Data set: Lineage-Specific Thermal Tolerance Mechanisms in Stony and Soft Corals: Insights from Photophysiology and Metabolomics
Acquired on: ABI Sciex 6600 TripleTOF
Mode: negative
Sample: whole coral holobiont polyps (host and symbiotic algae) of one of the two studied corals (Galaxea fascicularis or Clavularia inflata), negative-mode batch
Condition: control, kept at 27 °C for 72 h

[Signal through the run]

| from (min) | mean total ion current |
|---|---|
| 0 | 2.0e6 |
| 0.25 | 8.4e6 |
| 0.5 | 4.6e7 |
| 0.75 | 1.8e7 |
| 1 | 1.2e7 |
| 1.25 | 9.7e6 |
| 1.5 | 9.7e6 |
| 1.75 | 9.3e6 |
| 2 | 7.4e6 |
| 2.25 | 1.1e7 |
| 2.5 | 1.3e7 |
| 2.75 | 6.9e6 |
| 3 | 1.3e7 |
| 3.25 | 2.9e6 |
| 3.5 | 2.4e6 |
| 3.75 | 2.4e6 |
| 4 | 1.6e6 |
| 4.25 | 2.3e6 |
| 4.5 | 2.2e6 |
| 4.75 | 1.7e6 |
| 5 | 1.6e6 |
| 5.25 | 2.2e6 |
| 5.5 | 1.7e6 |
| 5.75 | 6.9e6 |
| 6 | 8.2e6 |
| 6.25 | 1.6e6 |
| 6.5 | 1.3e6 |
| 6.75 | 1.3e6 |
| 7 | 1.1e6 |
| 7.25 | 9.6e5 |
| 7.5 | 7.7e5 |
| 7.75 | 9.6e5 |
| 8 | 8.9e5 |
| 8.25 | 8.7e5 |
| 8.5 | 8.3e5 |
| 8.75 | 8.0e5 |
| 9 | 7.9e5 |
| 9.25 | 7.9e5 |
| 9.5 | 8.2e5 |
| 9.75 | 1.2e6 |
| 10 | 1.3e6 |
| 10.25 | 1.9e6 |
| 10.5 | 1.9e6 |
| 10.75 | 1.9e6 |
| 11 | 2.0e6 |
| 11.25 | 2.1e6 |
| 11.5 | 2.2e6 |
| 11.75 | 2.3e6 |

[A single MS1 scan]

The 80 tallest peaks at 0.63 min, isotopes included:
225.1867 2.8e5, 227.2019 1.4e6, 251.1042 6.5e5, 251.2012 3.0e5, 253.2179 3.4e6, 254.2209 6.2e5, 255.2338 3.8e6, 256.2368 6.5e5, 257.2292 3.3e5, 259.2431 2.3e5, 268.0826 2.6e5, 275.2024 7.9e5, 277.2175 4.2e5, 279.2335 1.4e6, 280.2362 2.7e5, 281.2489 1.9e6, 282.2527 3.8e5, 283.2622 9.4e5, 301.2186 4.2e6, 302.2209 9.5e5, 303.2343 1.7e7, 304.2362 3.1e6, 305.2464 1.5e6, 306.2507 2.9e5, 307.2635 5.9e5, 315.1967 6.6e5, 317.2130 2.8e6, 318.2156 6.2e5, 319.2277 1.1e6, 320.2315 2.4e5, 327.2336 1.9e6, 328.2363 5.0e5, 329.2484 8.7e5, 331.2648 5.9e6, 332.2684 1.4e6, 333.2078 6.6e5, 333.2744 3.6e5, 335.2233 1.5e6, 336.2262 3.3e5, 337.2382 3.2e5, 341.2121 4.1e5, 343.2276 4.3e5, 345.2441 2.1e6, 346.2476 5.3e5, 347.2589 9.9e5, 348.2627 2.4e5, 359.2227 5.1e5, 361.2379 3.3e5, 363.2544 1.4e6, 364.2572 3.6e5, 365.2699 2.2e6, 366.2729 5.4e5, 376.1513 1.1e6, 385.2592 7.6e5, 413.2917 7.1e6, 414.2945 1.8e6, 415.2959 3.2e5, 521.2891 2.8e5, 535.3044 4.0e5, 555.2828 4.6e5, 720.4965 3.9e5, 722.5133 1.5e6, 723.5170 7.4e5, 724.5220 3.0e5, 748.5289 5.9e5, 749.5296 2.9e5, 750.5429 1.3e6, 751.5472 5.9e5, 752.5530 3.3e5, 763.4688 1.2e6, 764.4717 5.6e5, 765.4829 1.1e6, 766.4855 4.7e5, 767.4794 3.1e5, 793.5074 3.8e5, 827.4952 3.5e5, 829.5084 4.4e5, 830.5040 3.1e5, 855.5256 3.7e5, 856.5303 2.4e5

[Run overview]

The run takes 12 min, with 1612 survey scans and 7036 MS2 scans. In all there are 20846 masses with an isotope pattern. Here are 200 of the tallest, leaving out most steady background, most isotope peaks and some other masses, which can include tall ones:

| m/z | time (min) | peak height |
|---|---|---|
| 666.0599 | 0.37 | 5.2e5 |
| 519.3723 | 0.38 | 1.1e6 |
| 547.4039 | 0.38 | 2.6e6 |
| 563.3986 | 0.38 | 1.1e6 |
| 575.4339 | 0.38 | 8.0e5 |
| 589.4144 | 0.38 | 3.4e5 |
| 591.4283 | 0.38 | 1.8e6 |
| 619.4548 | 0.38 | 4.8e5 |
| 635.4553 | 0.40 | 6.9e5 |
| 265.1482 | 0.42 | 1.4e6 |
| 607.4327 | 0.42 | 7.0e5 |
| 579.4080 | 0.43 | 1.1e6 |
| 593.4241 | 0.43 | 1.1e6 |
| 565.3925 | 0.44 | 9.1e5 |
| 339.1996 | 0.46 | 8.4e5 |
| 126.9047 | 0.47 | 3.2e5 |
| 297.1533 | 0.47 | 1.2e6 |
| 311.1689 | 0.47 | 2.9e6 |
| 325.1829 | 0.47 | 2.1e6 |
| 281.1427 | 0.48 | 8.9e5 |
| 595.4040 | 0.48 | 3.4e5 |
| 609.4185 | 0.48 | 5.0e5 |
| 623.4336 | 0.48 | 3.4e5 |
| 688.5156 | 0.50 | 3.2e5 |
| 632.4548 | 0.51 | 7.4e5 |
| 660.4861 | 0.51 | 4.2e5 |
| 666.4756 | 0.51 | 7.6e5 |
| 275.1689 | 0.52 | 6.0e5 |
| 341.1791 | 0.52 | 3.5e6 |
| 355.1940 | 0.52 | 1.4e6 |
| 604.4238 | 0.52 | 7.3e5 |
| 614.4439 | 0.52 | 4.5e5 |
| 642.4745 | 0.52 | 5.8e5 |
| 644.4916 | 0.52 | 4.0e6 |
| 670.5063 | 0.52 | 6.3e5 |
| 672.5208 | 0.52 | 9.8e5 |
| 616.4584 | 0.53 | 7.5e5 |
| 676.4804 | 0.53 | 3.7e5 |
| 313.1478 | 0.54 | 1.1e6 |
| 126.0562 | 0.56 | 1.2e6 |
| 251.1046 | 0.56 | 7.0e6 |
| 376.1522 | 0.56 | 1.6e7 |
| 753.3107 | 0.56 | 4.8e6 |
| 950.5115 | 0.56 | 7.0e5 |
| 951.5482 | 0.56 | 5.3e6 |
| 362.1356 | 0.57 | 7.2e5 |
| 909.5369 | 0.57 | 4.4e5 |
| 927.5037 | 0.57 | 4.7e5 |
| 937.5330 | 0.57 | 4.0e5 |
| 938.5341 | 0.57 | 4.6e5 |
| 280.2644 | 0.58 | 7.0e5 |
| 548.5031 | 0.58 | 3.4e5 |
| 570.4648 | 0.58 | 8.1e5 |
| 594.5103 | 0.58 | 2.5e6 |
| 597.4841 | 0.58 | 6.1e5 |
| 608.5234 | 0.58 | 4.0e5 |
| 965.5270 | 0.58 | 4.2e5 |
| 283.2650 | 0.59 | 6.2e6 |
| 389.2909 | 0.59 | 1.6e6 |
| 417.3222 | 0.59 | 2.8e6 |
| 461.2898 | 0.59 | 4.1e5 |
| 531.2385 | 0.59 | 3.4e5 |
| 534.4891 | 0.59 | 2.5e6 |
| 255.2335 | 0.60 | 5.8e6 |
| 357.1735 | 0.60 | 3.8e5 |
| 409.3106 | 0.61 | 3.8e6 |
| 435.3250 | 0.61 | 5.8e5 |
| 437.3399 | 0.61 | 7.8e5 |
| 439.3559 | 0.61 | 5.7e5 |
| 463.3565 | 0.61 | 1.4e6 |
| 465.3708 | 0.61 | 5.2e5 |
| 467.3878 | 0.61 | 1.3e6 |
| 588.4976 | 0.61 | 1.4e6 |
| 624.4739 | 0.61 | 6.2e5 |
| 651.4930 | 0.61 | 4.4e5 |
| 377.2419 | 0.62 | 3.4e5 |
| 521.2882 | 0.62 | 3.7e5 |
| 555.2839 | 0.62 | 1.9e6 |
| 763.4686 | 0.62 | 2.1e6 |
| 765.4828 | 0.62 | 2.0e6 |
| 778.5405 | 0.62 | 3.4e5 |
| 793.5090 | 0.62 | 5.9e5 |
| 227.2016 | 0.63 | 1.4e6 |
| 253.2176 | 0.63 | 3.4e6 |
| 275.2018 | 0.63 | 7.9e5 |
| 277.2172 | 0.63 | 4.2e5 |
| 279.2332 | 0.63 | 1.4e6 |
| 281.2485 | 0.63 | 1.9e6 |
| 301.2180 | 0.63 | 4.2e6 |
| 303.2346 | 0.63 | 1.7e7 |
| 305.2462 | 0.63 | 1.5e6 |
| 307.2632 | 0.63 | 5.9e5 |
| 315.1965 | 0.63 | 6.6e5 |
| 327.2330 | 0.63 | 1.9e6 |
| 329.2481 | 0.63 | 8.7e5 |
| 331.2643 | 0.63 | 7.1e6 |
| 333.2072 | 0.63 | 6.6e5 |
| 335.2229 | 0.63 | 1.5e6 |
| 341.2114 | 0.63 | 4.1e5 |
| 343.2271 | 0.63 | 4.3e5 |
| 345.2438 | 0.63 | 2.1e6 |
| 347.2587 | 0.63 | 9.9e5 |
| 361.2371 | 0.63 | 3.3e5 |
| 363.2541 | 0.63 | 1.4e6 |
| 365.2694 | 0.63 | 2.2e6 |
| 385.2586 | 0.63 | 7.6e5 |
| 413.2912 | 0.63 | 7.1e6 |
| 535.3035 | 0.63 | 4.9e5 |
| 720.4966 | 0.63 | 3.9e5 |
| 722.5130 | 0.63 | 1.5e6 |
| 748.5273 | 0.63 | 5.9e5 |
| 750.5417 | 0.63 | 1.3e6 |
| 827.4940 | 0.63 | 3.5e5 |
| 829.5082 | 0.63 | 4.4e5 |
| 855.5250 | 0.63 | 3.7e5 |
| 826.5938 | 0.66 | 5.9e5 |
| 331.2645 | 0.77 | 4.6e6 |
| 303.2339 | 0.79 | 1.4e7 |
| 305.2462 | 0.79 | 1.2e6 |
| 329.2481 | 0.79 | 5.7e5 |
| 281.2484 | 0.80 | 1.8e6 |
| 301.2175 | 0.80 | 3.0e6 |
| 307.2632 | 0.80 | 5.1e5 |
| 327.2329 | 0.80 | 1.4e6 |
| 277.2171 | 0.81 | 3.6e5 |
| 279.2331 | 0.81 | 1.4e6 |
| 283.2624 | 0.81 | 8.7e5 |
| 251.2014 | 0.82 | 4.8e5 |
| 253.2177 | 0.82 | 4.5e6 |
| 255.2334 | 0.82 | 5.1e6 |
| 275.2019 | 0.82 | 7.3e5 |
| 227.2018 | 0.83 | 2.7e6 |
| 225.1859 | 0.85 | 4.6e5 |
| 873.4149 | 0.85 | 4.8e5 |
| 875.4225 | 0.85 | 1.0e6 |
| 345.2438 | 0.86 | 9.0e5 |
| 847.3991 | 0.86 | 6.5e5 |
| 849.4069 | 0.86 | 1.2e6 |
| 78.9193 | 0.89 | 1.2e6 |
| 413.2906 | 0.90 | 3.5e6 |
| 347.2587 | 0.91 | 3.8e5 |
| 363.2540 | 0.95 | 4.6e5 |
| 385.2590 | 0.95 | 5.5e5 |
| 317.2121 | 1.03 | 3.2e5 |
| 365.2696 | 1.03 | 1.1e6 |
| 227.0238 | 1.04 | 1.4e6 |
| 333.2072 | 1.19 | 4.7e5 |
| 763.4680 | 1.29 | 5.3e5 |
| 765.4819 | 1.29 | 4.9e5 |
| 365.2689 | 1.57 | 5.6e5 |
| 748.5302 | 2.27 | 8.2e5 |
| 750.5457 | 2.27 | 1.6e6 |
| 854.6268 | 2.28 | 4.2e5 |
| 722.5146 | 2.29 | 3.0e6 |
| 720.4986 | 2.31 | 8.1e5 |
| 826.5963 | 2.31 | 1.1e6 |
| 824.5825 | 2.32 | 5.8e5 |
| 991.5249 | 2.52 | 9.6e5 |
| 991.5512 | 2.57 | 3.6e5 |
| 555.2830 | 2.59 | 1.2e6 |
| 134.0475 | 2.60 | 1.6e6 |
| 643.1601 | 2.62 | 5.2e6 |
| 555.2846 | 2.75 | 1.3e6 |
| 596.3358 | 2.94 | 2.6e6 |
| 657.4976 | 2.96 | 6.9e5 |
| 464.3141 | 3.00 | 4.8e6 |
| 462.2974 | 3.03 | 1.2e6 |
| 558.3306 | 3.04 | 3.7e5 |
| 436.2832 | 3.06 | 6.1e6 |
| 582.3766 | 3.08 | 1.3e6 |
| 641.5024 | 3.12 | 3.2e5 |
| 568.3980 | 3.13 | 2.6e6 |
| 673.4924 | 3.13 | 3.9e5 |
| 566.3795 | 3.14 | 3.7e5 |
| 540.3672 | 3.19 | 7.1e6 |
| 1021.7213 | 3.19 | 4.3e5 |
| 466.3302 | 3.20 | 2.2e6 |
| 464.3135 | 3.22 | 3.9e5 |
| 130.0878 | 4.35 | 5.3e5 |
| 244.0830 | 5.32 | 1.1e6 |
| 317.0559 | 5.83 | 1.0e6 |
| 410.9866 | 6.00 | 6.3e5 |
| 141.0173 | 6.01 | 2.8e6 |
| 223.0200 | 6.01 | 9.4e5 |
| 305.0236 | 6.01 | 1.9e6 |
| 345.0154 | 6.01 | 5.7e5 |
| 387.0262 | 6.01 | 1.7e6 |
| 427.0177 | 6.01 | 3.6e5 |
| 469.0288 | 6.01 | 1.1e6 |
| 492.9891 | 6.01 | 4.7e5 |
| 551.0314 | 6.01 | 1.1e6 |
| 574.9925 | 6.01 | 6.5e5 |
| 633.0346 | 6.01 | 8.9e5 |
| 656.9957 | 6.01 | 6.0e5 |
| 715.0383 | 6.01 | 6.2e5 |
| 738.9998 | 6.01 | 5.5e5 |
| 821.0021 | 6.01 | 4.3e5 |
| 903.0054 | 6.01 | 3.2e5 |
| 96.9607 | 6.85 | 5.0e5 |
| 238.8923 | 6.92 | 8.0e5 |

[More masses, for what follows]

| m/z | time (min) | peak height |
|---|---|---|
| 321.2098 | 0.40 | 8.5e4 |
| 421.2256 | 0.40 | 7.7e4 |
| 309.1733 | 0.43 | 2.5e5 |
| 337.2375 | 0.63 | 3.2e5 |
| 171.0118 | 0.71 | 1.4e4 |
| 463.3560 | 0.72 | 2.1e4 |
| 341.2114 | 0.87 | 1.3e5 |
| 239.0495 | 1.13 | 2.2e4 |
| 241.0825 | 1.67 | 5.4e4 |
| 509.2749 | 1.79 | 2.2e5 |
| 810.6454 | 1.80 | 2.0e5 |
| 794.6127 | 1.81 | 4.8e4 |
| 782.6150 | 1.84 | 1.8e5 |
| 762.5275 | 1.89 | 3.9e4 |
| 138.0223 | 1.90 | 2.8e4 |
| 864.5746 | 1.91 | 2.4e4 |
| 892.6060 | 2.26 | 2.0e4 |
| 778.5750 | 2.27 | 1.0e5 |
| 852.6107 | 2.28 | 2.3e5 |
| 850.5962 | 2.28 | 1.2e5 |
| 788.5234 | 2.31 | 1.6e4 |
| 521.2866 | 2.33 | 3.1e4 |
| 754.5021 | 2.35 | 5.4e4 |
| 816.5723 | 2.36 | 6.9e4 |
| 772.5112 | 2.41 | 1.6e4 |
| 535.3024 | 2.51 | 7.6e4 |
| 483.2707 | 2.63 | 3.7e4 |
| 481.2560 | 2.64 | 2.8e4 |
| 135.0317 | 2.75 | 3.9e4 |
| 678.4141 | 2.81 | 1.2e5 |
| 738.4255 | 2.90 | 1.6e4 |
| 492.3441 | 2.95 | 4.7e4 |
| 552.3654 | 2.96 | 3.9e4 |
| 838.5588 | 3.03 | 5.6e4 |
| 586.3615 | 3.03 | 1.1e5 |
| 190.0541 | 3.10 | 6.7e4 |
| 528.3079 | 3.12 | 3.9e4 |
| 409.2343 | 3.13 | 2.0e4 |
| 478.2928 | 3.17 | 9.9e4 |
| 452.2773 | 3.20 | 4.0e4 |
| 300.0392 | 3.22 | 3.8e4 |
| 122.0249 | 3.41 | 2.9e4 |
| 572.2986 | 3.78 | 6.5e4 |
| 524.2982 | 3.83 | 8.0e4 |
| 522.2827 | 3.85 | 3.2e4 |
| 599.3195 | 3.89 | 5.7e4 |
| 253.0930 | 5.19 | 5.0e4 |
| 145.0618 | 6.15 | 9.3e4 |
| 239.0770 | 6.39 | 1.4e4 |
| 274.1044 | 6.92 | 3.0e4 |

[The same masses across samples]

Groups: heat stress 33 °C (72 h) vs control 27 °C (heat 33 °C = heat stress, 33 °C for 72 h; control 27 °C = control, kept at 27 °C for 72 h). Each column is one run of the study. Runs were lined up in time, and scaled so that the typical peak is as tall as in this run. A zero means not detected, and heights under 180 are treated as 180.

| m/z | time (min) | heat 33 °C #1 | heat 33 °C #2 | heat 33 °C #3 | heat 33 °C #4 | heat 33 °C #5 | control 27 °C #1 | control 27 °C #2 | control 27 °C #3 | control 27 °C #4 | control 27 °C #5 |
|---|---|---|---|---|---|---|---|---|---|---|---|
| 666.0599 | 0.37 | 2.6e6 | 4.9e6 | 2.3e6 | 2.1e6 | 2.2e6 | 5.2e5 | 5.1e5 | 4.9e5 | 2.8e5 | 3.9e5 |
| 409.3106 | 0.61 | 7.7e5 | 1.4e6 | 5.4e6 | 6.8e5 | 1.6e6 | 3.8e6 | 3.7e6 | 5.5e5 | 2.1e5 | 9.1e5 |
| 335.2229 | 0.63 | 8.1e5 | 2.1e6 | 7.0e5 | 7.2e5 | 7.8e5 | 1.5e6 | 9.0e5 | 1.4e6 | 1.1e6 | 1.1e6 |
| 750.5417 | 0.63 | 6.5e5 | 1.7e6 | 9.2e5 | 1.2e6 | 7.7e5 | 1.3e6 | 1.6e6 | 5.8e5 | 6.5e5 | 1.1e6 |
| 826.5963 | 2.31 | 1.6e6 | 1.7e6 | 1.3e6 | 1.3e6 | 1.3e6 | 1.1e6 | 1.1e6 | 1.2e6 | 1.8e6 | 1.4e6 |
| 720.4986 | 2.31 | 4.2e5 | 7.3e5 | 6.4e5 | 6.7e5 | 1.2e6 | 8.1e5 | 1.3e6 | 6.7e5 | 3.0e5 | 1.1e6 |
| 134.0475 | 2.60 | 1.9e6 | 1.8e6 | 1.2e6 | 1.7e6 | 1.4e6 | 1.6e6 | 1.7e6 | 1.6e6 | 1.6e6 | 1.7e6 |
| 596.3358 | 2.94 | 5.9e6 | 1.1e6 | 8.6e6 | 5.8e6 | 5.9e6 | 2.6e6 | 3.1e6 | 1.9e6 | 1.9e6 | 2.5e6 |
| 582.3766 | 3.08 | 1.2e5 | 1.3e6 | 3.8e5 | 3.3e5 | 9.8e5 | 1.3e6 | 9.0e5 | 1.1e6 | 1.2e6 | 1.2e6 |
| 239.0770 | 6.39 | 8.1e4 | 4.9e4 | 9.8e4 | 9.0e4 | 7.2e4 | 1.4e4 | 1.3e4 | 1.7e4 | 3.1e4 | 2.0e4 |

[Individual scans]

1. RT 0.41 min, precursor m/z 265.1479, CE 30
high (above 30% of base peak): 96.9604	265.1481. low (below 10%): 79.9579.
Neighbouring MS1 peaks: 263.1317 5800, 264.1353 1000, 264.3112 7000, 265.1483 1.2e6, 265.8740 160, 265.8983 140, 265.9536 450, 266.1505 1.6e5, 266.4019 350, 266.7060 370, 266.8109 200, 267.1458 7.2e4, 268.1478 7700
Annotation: Likely Dodecyl sulfate, CCCCCCCCCCCCOS(=O)(=O)O or a close isomer (C12H26O4S, [M-H]-). Likely class: Organic sulfuric acids and derivatives.

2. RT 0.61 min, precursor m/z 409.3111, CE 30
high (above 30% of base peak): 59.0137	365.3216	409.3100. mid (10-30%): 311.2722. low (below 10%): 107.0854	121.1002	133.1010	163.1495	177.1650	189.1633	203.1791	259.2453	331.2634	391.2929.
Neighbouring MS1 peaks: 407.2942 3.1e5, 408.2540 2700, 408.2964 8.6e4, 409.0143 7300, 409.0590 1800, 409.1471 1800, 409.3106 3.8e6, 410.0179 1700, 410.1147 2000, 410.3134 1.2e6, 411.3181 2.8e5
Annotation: Fragment formulas: 365.3216 C27H41-, 331.2634 C22H35O2-, 177.1650 C13H21-, 163.1495 C12H19-, 59.0137 C2H3O2-. A weak lead: FA 28:7, C28H42O2, [M-H]-.

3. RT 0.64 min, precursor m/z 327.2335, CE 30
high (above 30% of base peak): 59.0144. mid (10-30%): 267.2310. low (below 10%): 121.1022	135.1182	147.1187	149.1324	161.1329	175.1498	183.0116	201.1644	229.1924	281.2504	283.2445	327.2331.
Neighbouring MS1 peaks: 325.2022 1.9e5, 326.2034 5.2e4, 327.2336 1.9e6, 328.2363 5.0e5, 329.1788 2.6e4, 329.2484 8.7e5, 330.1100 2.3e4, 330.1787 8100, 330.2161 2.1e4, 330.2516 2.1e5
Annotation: Assigned product ions: 283.2445 C21H31-, 135.1182 C10H15-, 121.1022 C9H13-, 59.0144 C2H3O2-. Lipid FA 22:6 (C22H32O2, [M-H]-); chains and positions are not fixed.

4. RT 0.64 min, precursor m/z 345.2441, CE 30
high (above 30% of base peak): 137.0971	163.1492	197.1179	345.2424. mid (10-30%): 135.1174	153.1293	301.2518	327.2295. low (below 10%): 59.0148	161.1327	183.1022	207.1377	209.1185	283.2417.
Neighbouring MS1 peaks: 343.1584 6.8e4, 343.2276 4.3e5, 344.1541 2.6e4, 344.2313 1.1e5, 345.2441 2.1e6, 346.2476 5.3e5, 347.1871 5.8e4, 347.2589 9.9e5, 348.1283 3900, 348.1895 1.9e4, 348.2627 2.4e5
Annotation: Fragment formulas: 197.1179 C11H17O3-, 163.1492 C12H19-. A weak lead: FA 22:5;O, C22H34O3, [M-H]-.

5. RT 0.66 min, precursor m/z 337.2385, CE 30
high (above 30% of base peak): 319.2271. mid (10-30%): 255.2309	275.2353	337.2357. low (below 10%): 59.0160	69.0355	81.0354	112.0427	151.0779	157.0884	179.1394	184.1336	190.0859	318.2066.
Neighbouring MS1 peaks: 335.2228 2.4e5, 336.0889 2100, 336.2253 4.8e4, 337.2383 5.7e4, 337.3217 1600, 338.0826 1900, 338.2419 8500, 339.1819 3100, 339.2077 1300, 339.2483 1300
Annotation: A weak lead: FA 18:3, C18H30O2, [M+CH3COO]-. Another ion of the same compound would help confirm this.

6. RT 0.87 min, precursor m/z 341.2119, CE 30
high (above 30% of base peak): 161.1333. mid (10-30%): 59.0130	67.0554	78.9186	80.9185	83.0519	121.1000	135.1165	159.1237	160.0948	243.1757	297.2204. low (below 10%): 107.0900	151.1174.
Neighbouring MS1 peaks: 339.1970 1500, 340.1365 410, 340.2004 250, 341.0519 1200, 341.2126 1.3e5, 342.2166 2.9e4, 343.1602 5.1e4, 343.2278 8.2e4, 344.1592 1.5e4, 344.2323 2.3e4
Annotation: Peaks explained: 243.1757 C17H23O-, 161.1333 C12H17-, 67.0554 C5H7-, 59.0130 C2H3O2-. A weak lead: FA 22:7;O, C22H30O3, [M-H]-.

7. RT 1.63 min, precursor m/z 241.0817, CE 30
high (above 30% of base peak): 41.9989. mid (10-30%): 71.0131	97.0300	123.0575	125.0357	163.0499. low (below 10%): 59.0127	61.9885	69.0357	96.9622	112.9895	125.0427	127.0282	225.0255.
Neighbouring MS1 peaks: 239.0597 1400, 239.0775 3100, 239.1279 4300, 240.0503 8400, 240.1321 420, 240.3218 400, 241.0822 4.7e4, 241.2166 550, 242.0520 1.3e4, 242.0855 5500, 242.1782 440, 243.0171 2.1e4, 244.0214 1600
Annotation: Assigned ions: 97.0300 C5H5O2-, 41.9989 CNO-. Tentatively Thymidine, Cc1cn(C2CC(O)C(CO)O2)c(=O)[nH]c1=O or a related isomer (C10H14N2O5, [M-H]-).
Chance of each structure for C10H14N2O5 [M-H]-:
  Thymidine, Cc1cn(C2CC(O)C(CO)O2)c(=O)[nH]c1=O: 47%
  Cc1cn(CC2OCC(CO)O2)c(=O)[nH]c1=O: 12%
  Cc1cn(CC2COC(CO)O2)c(=O)[nH]c1=O: 10%
  Cc1cn(C2OCC(O)C2CO)c(=O)nc1O: 4%
  Cc1cn(C2OCC(CO)C2O)c(=O)[nH]c1=O: 3%
  other: 24%

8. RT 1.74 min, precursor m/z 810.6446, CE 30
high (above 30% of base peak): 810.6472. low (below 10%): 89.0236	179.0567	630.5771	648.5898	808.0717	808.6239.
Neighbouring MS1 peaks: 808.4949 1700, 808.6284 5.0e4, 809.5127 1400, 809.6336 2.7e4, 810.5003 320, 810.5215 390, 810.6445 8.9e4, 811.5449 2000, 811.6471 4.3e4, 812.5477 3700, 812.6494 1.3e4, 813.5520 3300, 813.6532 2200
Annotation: Lipid HexCer 41:2;O3 (C47H89NO9, [M-H]-); chains and positions are not fixed.

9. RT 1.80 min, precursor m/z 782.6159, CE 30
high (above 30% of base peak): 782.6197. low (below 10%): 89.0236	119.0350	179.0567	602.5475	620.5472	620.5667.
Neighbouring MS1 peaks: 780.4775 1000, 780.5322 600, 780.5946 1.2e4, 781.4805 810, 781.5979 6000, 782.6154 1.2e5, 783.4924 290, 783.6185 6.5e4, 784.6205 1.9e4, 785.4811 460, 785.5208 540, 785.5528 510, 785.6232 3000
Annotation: Lipid HexCer 39:2;O3 (C45H85NO9, [M-H]-); chains and positions are not fixed.

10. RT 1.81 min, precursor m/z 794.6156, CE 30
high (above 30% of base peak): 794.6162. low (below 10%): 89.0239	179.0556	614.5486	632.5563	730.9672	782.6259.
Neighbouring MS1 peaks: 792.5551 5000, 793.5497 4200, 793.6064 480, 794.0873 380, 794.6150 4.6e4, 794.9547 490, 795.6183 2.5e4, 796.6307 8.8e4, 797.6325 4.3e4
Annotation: Assigned product ions: 179.0556 C6H11O6-, 89.0239 C3H5O3-. Probably HexCer 40:3;O3, C46H85NO9, as [M-H]-.

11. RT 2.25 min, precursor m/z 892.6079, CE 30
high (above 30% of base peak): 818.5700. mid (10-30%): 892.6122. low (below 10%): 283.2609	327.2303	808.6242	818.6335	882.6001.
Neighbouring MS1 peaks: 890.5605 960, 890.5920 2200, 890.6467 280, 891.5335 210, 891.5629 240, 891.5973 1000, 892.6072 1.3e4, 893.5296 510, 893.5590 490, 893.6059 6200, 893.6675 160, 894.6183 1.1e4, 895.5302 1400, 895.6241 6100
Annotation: Peaks explained: 818.5700 C47H81NO8P-, 808.6242 C47H87NO7P-. Lipid PC 40:6 (C48H84NO8P, [M+CH3COO]-); chains and positions are not fixed.

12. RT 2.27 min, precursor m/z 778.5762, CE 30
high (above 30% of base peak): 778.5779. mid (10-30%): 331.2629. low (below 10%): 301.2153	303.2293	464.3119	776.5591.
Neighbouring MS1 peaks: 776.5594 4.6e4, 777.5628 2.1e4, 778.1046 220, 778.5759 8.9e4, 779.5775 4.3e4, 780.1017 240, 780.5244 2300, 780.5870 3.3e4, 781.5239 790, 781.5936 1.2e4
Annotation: Lipid PE O-40:5 (C45H82NO7P, [M-H]-); chains and positions are not fixed.

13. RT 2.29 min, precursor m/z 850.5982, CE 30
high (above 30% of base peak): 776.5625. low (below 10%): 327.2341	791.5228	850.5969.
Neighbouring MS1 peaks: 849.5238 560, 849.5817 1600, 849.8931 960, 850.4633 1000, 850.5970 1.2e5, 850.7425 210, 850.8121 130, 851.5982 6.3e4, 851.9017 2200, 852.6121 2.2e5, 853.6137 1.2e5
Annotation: Lipid PC O-38:6 (C46H82NO7P, [M+CH3COO]-); chains and positions are not fixed.

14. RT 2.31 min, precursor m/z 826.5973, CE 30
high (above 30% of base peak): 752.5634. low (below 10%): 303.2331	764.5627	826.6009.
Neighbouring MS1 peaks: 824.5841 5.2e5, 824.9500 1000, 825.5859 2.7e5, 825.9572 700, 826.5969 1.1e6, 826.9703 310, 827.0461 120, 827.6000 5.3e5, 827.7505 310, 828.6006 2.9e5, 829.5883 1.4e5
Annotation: Assigned ions: 752.5634 C43H79NO7P-, 303.2331 C20H31O2-. Lipid PC O-36:4 (C44H82NO7P, [M+CH3COO]-); chains and positions are not fixed.

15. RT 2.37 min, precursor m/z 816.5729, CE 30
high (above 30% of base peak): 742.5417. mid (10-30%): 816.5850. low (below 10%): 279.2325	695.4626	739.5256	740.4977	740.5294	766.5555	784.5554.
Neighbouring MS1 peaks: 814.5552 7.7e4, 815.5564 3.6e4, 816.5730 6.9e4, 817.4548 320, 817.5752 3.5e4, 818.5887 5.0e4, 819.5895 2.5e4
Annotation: Fragments: 742.5417 C41H77NO8P-, 279.2325 C18H31O2-. Lipid PC 34:2 (C42H80NO8P, [M+CH3COO]-); chains and positions are not fixed.

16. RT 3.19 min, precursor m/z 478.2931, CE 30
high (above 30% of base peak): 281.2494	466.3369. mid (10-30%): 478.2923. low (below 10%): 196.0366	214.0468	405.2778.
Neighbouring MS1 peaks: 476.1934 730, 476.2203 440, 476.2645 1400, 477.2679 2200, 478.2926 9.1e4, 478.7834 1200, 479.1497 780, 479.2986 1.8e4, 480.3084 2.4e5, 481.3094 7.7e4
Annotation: [M-H]- of LPE 18:1, C23H46NO7P (rule-based lipid annotation).

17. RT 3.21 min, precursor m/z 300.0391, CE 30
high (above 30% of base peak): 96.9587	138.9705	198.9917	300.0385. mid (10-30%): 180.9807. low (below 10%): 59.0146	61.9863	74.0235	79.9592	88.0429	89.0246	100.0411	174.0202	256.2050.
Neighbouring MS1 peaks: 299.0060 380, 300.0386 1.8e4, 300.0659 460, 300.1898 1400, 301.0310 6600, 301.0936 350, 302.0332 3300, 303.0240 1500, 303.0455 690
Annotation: Fragments: 198.9917 C4H7O7S-, 138.9705 C2H3O5S-. Tentatively N-Acetylglucosamine 6-sulfate, CC(=O)NC1C(O)OC(COS(=O)(=O)O)C(O)C1O (C8H15NO9S, [M-H]-). Likely class: Organooxygen compounds.
Chance of each structure for C8H15NO9S [M-H]-:
  N-Acetylglucosamine 6-sulfate, CC(=O)NC1C(O)OC(COS(=O)(=O)O)C(O)C1O: 60%
  N-Acetylgalactosamine 6-sulfate, CC(=O)NC(C=O)C(O)C(O)C(O)COS(=O)(=O)O: 3%
  other: 37%

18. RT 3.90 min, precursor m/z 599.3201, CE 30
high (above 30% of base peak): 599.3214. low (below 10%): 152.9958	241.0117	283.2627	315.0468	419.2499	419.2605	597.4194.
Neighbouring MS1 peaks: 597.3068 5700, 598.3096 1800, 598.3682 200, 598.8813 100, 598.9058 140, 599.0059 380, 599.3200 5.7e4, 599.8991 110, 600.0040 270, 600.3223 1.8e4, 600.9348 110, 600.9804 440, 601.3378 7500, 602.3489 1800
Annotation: Assigned product ions: 283.2627 C18H35O2-, 152.9958 C3H6O5P-. Level 3: LPI 18:0 | C27H53O12P | [M-H]-. Branching and the place of the chain on the backbone are not determined.

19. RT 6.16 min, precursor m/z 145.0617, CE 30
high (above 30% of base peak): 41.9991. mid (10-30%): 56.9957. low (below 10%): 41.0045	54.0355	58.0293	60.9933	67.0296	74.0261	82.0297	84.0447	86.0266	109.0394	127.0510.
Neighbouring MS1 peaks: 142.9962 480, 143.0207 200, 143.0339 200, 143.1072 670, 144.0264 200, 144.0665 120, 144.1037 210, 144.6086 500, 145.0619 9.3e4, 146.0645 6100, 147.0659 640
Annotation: Assigned ions: 84.0447 C4H6NO-, 58.0293 C2H4NO-, 41.9991 CNO-. [M-H]-, C5H10N2O3, NC(=O)CCC(N)C(=O)O, Glutamine [level 2]. Belongs to Carboxylic acids and derivatives.

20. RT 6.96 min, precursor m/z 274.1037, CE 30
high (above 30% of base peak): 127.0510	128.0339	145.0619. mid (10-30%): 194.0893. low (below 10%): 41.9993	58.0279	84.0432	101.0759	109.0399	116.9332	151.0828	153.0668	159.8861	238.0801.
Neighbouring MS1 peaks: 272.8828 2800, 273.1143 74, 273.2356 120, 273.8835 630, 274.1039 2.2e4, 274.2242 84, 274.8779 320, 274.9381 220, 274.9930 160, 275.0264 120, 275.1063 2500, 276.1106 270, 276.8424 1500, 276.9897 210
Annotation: Losses: C5H7NO3 (pyroglutamic acid) to 145.0619. [M-H]- of Glu-Gln (C10H17N3O6); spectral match. NC(=O)CCC(NC(=O)C(N)CCC(=O)O)C(=O)O The spectrum does not separate it from gamma-Glutamylglutamine (NC(=O)CCC(NC(=O)CCC(N)C(=O)O)C(=O)O). Belongs to Organic acids and derivatives > Carboxylic acids and derivatives.

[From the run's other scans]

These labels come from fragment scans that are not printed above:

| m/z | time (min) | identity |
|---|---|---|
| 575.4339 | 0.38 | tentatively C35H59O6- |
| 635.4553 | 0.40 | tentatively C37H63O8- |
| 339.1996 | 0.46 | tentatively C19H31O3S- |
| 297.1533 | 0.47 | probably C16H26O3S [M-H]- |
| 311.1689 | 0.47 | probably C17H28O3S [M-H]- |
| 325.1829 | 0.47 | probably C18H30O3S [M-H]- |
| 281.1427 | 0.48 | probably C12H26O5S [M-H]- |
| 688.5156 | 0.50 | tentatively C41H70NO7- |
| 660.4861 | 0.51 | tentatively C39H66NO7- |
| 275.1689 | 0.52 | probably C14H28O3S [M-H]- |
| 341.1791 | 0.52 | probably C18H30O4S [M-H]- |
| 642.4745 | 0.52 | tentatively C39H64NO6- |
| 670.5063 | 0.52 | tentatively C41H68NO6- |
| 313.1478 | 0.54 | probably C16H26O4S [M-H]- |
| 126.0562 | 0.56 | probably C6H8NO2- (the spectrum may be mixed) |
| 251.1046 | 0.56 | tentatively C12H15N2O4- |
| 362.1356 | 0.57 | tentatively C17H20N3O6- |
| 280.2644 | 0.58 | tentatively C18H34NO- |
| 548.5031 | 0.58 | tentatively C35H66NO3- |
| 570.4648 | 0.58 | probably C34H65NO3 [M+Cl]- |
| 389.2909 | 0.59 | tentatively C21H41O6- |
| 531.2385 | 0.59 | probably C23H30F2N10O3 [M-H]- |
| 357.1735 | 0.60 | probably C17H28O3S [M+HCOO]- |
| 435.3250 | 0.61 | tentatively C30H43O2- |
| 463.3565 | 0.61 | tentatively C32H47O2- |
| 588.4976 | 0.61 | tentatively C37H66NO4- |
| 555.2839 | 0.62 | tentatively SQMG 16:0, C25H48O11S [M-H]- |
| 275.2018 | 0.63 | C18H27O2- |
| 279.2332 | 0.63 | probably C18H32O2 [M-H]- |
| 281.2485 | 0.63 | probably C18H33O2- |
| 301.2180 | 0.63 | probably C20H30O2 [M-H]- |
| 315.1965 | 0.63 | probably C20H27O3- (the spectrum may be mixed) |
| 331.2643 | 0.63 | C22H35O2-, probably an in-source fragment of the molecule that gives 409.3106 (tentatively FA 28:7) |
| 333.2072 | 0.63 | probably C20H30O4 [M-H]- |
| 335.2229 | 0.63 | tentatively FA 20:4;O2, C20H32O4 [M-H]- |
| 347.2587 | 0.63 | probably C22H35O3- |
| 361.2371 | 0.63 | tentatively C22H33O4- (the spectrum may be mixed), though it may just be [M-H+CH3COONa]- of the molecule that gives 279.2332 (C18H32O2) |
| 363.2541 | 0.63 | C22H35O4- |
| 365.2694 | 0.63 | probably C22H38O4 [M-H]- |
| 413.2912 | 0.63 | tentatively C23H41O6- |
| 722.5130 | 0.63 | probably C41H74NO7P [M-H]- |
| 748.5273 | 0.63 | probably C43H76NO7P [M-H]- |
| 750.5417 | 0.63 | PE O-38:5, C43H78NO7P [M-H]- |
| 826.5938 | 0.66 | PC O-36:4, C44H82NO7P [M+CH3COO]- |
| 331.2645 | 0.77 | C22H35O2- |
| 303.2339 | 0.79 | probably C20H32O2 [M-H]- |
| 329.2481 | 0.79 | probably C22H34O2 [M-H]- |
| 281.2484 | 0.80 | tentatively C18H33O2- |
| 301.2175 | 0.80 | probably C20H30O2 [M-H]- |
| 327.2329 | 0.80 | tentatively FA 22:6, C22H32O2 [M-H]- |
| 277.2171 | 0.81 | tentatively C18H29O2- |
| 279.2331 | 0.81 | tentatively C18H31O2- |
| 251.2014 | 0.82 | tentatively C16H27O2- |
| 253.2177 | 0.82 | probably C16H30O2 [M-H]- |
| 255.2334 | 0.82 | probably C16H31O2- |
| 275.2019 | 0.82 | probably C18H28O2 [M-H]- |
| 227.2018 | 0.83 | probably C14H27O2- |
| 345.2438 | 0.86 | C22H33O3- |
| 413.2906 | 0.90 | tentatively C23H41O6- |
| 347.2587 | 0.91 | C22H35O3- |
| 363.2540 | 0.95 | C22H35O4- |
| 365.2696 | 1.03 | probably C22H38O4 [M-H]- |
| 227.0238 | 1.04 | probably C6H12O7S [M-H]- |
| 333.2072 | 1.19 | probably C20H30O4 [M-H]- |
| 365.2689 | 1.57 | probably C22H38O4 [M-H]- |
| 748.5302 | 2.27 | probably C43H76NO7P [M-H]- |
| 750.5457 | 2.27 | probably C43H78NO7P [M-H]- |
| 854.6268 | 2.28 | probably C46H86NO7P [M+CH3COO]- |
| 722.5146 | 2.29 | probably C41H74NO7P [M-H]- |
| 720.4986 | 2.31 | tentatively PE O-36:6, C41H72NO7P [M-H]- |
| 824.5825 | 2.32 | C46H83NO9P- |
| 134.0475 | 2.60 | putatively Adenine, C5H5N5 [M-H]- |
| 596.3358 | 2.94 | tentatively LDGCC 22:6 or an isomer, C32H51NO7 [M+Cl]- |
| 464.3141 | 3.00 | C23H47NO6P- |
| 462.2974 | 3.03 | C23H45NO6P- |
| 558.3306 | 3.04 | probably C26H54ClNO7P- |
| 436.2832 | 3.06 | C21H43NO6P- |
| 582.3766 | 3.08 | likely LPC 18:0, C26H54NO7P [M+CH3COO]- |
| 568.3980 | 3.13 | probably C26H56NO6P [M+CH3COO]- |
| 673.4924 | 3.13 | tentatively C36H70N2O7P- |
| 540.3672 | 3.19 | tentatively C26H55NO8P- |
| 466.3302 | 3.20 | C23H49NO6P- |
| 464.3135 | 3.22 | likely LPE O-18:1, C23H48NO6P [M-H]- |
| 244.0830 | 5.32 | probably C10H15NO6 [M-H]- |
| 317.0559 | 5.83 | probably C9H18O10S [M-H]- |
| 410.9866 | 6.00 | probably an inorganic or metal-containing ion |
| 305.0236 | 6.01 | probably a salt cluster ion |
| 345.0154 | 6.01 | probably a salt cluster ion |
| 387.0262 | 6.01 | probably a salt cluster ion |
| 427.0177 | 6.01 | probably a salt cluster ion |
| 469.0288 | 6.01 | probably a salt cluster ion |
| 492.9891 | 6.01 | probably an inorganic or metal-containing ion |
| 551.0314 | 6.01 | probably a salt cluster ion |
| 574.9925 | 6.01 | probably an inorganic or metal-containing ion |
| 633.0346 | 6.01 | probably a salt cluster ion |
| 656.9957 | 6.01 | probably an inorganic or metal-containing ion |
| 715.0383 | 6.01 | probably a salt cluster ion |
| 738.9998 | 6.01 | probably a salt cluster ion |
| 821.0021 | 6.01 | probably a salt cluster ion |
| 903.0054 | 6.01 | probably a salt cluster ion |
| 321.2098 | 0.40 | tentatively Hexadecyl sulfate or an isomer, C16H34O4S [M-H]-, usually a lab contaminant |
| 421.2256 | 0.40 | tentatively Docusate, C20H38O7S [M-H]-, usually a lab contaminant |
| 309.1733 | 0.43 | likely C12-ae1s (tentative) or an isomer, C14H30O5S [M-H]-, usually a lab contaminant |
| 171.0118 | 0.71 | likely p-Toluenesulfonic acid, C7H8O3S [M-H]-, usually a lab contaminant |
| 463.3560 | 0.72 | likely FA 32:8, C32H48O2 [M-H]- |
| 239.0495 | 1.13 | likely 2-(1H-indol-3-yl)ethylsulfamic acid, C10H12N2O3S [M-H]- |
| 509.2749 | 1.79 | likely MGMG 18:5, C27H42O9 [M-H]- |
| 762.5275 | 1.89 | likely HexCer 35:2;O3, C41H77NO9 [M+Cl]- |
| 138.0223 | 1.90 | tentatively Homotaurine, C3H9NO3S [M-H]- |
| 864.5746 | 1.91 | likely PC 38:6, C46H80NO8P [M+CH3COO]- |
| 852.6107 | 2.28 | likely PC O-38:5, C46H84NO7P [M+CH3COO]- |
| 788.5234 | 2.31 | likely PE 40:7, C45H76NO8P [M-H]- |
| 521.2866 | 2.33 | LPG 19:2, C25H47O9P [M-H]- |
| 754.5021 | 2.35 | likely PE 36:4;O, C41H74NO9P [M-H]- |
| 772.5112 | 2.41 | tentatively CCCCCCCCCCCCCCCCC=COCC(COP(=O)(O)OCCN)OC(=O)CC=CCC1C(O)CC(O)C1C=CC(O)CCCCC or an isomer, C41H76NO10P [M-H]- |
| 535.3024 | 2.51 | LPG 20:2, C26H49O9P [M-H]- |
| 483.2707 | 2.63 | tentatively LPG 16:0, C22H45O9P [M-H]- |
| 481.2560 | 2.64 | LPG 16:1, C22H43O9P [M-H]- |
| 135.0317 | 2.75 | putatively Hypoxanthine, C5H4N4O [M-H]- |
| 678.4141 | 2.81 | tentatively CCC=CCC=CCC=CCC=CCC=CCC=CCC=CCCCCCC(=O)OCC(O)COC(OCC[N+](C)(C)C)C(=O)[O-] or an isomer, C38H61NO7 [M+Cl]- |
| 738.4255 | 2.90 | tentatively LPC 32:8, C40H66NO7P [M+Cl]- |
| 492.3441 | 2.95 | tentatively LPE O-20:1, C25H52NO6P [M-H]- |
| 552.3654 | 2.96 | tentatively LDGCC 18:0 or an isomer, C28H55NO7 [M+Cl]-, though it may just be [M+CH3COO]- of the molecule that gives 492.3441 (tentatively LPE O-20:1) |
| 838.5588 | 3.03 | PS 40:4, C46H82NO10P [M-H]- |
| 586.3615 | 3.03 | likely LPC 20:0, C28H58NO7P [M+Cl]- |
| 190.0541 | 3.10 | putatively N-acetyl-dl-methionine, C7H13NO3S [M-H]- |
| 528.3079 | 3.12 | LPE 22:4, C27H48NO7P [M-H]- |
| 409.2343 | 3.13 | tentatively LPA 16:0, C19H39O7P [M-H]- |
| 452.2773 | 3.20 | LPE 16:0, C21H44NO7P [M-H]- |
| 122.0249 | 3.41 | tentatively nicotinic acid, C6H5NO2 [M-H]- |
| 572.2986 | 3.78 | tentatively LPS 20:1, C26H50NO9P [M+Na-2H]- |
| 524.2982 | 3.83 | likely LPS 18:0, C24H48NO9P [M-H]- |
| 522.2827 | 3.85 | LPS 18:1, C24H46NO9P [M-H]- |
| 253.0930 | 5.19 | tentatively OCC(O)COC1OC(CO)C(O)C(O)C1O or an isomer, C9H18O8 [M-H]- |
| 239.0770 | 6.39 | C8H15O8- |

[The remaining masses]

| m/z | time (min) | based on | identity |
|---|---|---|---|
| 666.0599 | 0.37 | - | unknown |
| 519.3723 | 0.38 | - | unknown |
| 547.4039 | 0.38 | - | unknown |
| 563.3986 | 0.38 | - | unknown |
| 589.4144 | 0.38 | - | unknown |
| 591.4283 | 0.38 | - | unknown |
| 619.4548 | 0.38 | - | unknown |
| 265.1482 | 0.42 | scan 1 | likely Dodecyl sulfate or an isomer, C12H26O4S [M-H]-, usually a lab contaminant |
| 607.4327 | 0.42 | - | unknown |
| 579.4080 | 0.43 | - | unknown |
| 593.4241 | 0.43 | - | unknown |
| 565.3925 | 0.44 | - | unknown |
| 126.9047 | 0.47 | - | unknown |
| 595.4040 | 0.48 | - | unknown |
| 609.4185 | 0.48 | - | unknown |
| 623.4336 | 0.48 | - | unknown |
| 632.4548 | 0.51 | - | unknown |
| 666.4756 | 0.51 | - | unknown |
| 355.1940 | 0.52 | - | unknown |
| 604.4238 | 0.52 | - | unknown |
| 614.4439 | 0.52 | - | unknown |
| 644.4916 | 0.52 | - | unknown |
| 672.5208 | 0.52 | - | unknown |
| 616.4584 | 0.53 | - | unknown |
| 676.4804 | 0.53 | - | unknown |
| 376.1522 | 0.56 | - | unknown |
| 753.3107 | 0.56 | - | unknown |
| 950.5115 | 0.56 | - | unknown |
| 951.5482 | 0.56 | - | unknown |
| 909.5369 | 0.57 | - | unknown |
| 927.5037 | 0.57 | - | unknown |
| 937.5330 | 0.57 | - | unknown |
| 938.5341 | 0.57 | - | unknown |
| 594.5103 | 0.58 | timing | probably [M+CH3COO]- of the molecule that gives 570.4648 (C34H65NO3) |
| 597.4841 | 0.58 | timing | probably [M+NO3]- of the molecule that gives 570.4648 (C34H65NO3) |
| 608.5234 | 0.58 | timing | probably [M+CH3COO]- of the molecule that gives 548.5031 (tentatively C35H67NO3) |
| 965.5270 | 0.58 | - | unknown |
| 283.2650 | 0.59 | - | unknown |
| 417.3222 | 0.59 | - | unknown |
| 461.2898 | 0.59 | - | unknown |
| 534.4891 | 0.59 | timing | probably [M-H]- of the molecule that gives 570.4648 (C34H65NO3) |
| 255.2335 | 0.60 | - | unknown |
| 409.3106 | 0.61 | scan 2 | tentatively FA 28:7, C28H42O2 [M-H]- |
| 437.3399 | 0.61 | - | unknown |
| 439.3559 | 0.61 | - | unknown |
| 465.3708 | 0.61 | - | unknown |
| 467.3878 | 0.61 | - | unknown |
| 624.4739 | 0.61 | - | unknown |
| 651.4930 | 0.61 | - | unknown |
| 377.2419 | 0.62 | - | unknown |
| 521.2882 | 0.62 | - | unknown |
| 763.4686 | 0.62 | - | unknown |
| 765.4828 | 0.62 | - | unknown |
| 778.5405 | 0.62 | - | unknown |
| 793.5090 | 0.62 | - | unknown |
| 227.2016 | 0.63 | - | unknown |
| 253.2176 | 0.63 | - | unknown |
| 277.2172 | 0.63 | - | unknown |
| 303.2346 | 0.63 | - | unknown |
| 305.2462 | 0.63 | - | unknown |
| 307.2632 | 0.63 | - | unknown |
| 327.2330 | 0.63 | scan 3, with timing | FA 22:6, C22H32O2 [M-H]-, though it may just be [M-H-H2O]- of the molecule that gives 345.2438 (tentatively FA 22:5;O) |
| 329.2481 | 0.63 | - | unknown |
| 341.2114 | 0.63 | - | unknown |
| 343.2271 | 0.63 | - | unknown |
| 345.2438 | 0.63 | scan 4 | tentatively FA 22:5;O, C22H34O3 [M-H]- |
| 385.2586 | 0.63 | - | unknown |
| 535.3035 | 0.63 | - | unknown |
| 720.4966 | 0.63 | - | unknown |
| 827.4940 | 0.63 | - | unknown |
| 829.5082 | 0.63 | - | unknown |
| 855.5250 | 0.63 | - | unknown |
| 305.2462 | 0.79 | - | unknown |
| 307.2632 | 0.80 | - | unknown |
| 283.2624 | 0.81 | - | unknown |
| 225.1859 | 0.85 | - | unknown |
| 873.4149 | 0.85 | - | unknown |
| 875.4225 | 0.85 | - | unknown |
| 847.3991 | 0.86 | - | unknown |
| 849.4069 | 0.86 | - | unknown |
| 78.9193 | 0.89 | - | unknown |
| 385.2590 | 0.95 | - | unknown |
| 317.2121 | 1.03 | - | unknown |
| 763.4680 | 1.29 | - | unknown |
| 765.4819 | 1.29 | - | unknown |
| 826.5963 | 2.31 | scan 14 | PC O-36:4, C44H82NO7P [M+CH3COO]- |
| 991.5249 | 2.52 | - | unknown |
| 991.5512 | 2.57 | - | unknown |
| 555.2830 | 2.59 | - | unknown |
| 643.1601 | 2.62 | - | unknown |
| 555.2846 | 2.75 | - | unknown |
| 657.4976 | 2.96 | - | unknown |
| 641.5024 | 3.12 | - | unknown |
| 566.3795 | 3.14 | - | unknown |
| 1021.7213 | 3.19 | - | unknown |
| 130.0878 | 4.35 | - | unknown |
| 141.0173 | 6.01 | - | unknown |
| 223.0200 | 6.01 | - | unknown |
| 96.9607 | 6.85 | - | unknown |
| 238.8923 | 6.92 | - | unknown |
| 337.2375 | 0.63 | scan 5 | tentatively FA 18:3, C18H30O2 [M+CH3COO]- |
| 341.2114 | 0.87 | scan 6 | tentatively FA 22:7;O, C22H30O3 [M-H]- |
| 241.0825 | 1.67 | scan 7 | tentatively Thymidine or an isomer, C10H14N2O5 [M-H]- |
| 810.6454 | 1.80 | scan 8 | HexCer 41:2;O3, C47H89NO9 [M-H]- |
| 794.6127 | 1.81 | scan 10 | likely HexCer 40:3;O3, C46H85NO9 [M-H]- |
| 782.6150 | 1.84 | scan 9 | HexCer 39:2;O3, C45H85NO9 [M-H]- |
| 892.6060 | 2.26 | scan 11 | PC 40:6, C48H84NO8P [M+CH3COO]- |
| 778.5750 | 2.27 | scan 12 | PE O-40:5, C45H82NO7P [M-H]- |
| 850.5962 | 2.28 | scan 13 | PC O-38:6, C46H82NO7P [M+CH3COO]- |
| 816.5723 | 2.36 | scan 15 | PC 34:2, C42H80NO8P [M+CH3COO]- |
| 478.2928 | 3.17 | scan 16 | LPE 18:1, C23H46NO7P [M-H]- |
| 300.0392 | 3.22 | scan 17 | tentatively N-Acetylglucosamine 6-sulfate, C8H15NO9S [M-H]- |
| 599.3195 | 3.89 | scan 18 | LPI 18:0, C27H53O12P [M-H]- |
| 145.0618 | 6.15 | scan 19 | putatively Glutamine, C5H10N2O3 [M-H]- |
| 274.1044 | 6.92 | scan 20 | putatively Glu-Gln or an isomer, C10H17N3O6 [M-H]- |

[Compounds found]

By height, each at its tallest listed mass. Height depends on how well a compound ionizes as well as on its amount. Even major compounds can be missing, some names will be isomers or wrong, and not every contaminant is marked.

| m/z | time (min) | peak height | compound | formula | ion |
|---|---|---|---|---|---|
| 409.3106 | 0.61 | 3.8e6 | tentatively FA 28:7 | C28H42O2 | [M-H]- |
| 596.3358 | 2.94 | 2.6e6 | tentatively LDGCC 22:6 or an isomer | C32H51NO7 | [M+Cl]- |
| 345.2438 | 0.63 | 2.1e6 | tentatively FA 22:5;O | C22H34O3 | [M-H]- |
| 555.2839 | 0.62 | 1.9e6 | tentatively SQMG 16:0 | C25H48O11S | [M-H]- |
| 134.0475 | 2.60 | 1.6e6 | putatively Adenine | C5H5N5 | [M-H]- |
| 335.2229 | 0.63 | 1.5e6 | tentatively FA 20:4;O2 | C20H32O4 | [M-H]- |
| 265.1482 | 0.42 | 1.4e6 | likely Dodecyl sulfate or an isomer, usually a lab contaminant | C12H26O4S | [M-H]- |
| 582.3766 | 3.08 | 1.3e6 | likely LPC 18:0 | C26H54NO7P | [M+CH3COO]- |
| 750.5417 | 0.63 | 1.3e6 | PE O-38:5 | C43H78NO7P | [M-H]- |
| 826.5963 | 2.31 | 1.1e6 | PC O-36:4 | C44H82NO7P | [M+CH3COO]- |
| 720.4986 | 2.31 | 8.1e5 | tentatively PE O-36:6 | C41H72NO7P | [M-H]- |
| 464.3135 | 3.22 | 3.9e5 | likely LPE O-18:1 | C23H48NO6P | [M-H]- |
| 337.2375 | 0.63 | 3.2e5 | tentatively FA 18:3 | C18H30O2 | [M+CH3COO]- |
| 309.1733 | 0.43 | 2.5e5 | likely C12-ae1s (tentative) or an isomer, usually a lab contaminant | C14H30O5S | [M-H]- |
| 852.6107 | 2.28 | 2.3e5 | likely PC O-38:5 | C46H84NO7P | [M+CH3COO]- |
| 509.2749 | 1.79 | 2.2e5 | likely MGMG 18:5 | C27H42O9 | [M-H]- |
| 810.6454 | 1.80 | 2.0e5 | HexCer 41:2;O3 | C47H89NO9 | [M-H]- |
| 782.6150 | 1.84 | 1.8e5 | HexCer 39:2;O3 | C45H85NO9 | [M-H]- |
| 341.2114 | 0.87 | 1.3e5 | tentatively FA 22:7;O | C22H30O3 | [M-H]- |
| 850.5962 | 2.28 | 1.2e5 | PC O-38:6 | C46H82NO7P | [M+CH3COO]- |
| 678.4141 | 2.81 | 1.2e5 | tentatively CCC=CCC=CCC=CCC=CCC=CCC=CCC=CCCCCCC(=O)OCC(O)COC(OCC[N+](C)(C)C)C(=O)[O-] or an isomer | C38H61NO7 | [M+Cl]- |
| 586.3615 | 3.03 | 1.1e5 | likely LPC 20:0 | C28H58NO7P | [M+Cl]- |
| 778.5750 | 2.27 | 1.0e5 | PE O-40:5 | C45H82NO7P | [M-H]- |
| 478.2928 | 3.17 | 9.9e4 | LPE 18:1 | C23H46NO7P | [M-H]- |
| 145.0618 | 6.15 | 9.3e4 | putatively Glutamine | C5H10N2O3 | [M-H]- |
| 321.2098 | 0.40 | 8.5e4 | tentatively Hexadecyl sulfate or an isomer, usually a lab contaminant | C16H34O4S | [M-H]- |
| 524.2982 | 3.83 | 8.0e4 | likely LPS 18:0 | C24H48NO9P | [M-H]- |
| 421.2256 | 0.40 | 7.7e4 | tentatively Docusate, usually a lab contaminant | C20H38O7S | [M-H]- |
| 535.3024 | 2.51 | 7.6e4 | LPG 20:2 | C26H49O9P | [M-H]- |
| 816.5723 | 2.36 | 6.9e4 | PC 34:2 | C42H80NO8P | [M+CH3COO]- |
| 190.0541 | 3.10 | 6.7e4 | putatively N-acetyl-dl-methionine | C7H13NO3S | [M-H]- |
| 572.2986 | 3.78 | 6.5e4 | tentatively LPS 20:1 | C26H50NO9P | [M+Na-2H]- |
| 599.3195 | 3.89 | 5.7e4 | LPI 18:0 | C27H53O12P | [M-H]- |
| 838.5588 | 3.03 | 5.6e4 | PS 40:4 | C46H82NO10P | [M-H]- |
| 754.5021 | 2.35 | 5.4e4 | likely PE 36:4;O | C41H74NO9P | [M-H]- |
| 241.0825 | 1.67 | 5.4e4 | tentatively Thymidine or an isomer | C10H14N2O5 | [M-H]- |
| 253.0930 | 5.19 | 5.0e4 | tentatively OCC(O)COC1OC(CO)C(O)C(O)C1O or an isomer | C9H18O8 | [M-H]- |
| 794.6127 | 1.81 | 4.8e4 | likely HexCer 40:3;O3 | C46H85NO9 | [M-H]- |
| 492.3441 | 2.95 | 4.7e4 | tentatively LPE O-20:1 | C25H52NO6P | [M-H]- |
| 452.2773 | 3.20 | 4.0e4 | LPE 16:0 | C21H44NO7P | [M-H]- |
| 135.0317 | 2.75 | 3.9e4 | putatively Hypoxanthine | C5H4N4O | [M-H]- |
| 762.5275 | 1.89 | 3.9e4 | likely HexCer 35:2;O3 | C41H77NO9 | [M+Cl]- |
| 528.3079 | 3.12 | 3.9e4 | LPE 22:4 | C27H48NO7P | [M-H]- |
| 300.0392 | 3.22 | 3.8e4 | tentatively N-Acetylglucosamine 6-sulfate | C8H15NO9S | [M-H]- |
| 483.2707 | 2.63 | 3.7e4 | tentatively LPG 16:0 | C22H45O9P | [M-H]- |
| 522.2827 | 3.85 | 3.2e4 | LPS 18:1 | C24H46NO9P | [M-H]- |
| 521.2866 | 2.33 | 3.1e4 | LPG 19:2 | C25H47O9P | [M-H]- |
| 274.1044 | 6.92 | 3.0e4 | putatively Glu-Gln or an isomer | C10H17N3O6 | [M-H]- |
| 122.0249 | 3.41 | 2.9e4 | tentatively nicotinic acid | C6H5NO2 | [M-H]- |
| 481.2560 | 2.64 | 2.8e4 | LPG 16:1 | C22H43O9P | [M-H]- |
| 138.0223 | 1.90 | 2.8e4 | tentatively Homotaurine | C3H9NO3S | [M-H]- |
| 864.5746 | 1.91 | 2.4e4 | likely PC 38:6 | C46H80NO8P | [M+CH3COO]- |
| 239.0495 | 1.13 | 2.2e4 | likely 2-(1H-indol-3-yl)ethylsulfamic acid | C10H12N2O3S | [M-H]- |
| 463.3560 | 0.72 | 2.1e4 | likely FA 32:8 | C32H48O2 | [M-H]- |
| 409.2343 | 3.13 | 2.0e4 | tentatively LPA 16:0 | C19H39O7P | [M-H]- |
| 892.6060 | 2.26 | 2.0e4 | PC 40:6 | C48H84NO8P | [M+CH3COO]- |
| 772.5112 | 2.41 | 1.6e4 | tentatively CCCCCCCCCCCCCCCCC=COCC(COP(=O)(O)OCCN)OC(=O)CC=CCC1C(O)CC(O)C1C=CC(O)CCCCC or an isomer | C41H76NO10P | [M-H]- |
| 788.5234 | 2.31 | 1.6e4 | likely PE 40:7 | C45H76NO8P | [M-H]- |
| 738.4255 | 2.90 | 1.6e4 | tentatively LPC 32:8 | C40H66NO7P | [M+Cl]- |
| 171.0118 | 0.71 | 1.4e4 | likely p-Toluenesulfonic acid, usually a lab contaminant | C7H8O3S | [M-H]- |

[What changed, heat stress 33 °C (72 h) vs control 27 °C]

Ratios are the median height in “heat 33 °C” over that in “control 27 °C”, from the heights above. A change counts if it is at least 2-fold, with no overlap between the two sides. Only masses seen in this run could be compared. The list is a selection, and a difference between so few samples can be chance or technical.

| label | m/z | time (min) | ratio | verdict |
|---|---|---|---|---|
| C8H15O8- | 239.0770 | 6.39 | 4.8 | higher in heat 33 °C |
| unknown | 666.0599 | 0.37 | 4.7 | higher in heat 33 °C |
| tentatively LDGCC 22:6 or an isomer, C32H51NO7 [M+Cl]- | 596.3358 | 2.94 | 2.4 | no clear change |
| tentatively FA 28:7, C28H42O2 [M-H]- | 409.3106 | 0.61 | 1.54 | no clear change |
| PC O-36:4, C44H82NO7P [M+CH3COO]- | 826.5963 | 2.31 | 1.1 | no clear change |
| putatively Adenine, C5H5N5 [M-H]- | 134.0475 | 2.60 | 1.1 | no clear change |
| PE O-38:5, C43H78NO7P [M-H]- | 750.5417 | 0.63 | 0.84 | no clear change |
| tentatively PE O-36:6, C41H72NO7P [M-H]- | 720.4986 | 2.31 | 0.83 | no clear change |
| tentatively FA 20:4;O2, C20H32O4 [M-H]- | 335.2229 | 0.63 | 0.71 | no clear change |
| likely LPC 18:0, C26H54NO7P [M+CH3COO]- | 582.3766 | 3.08 | 0.32 | no clear change |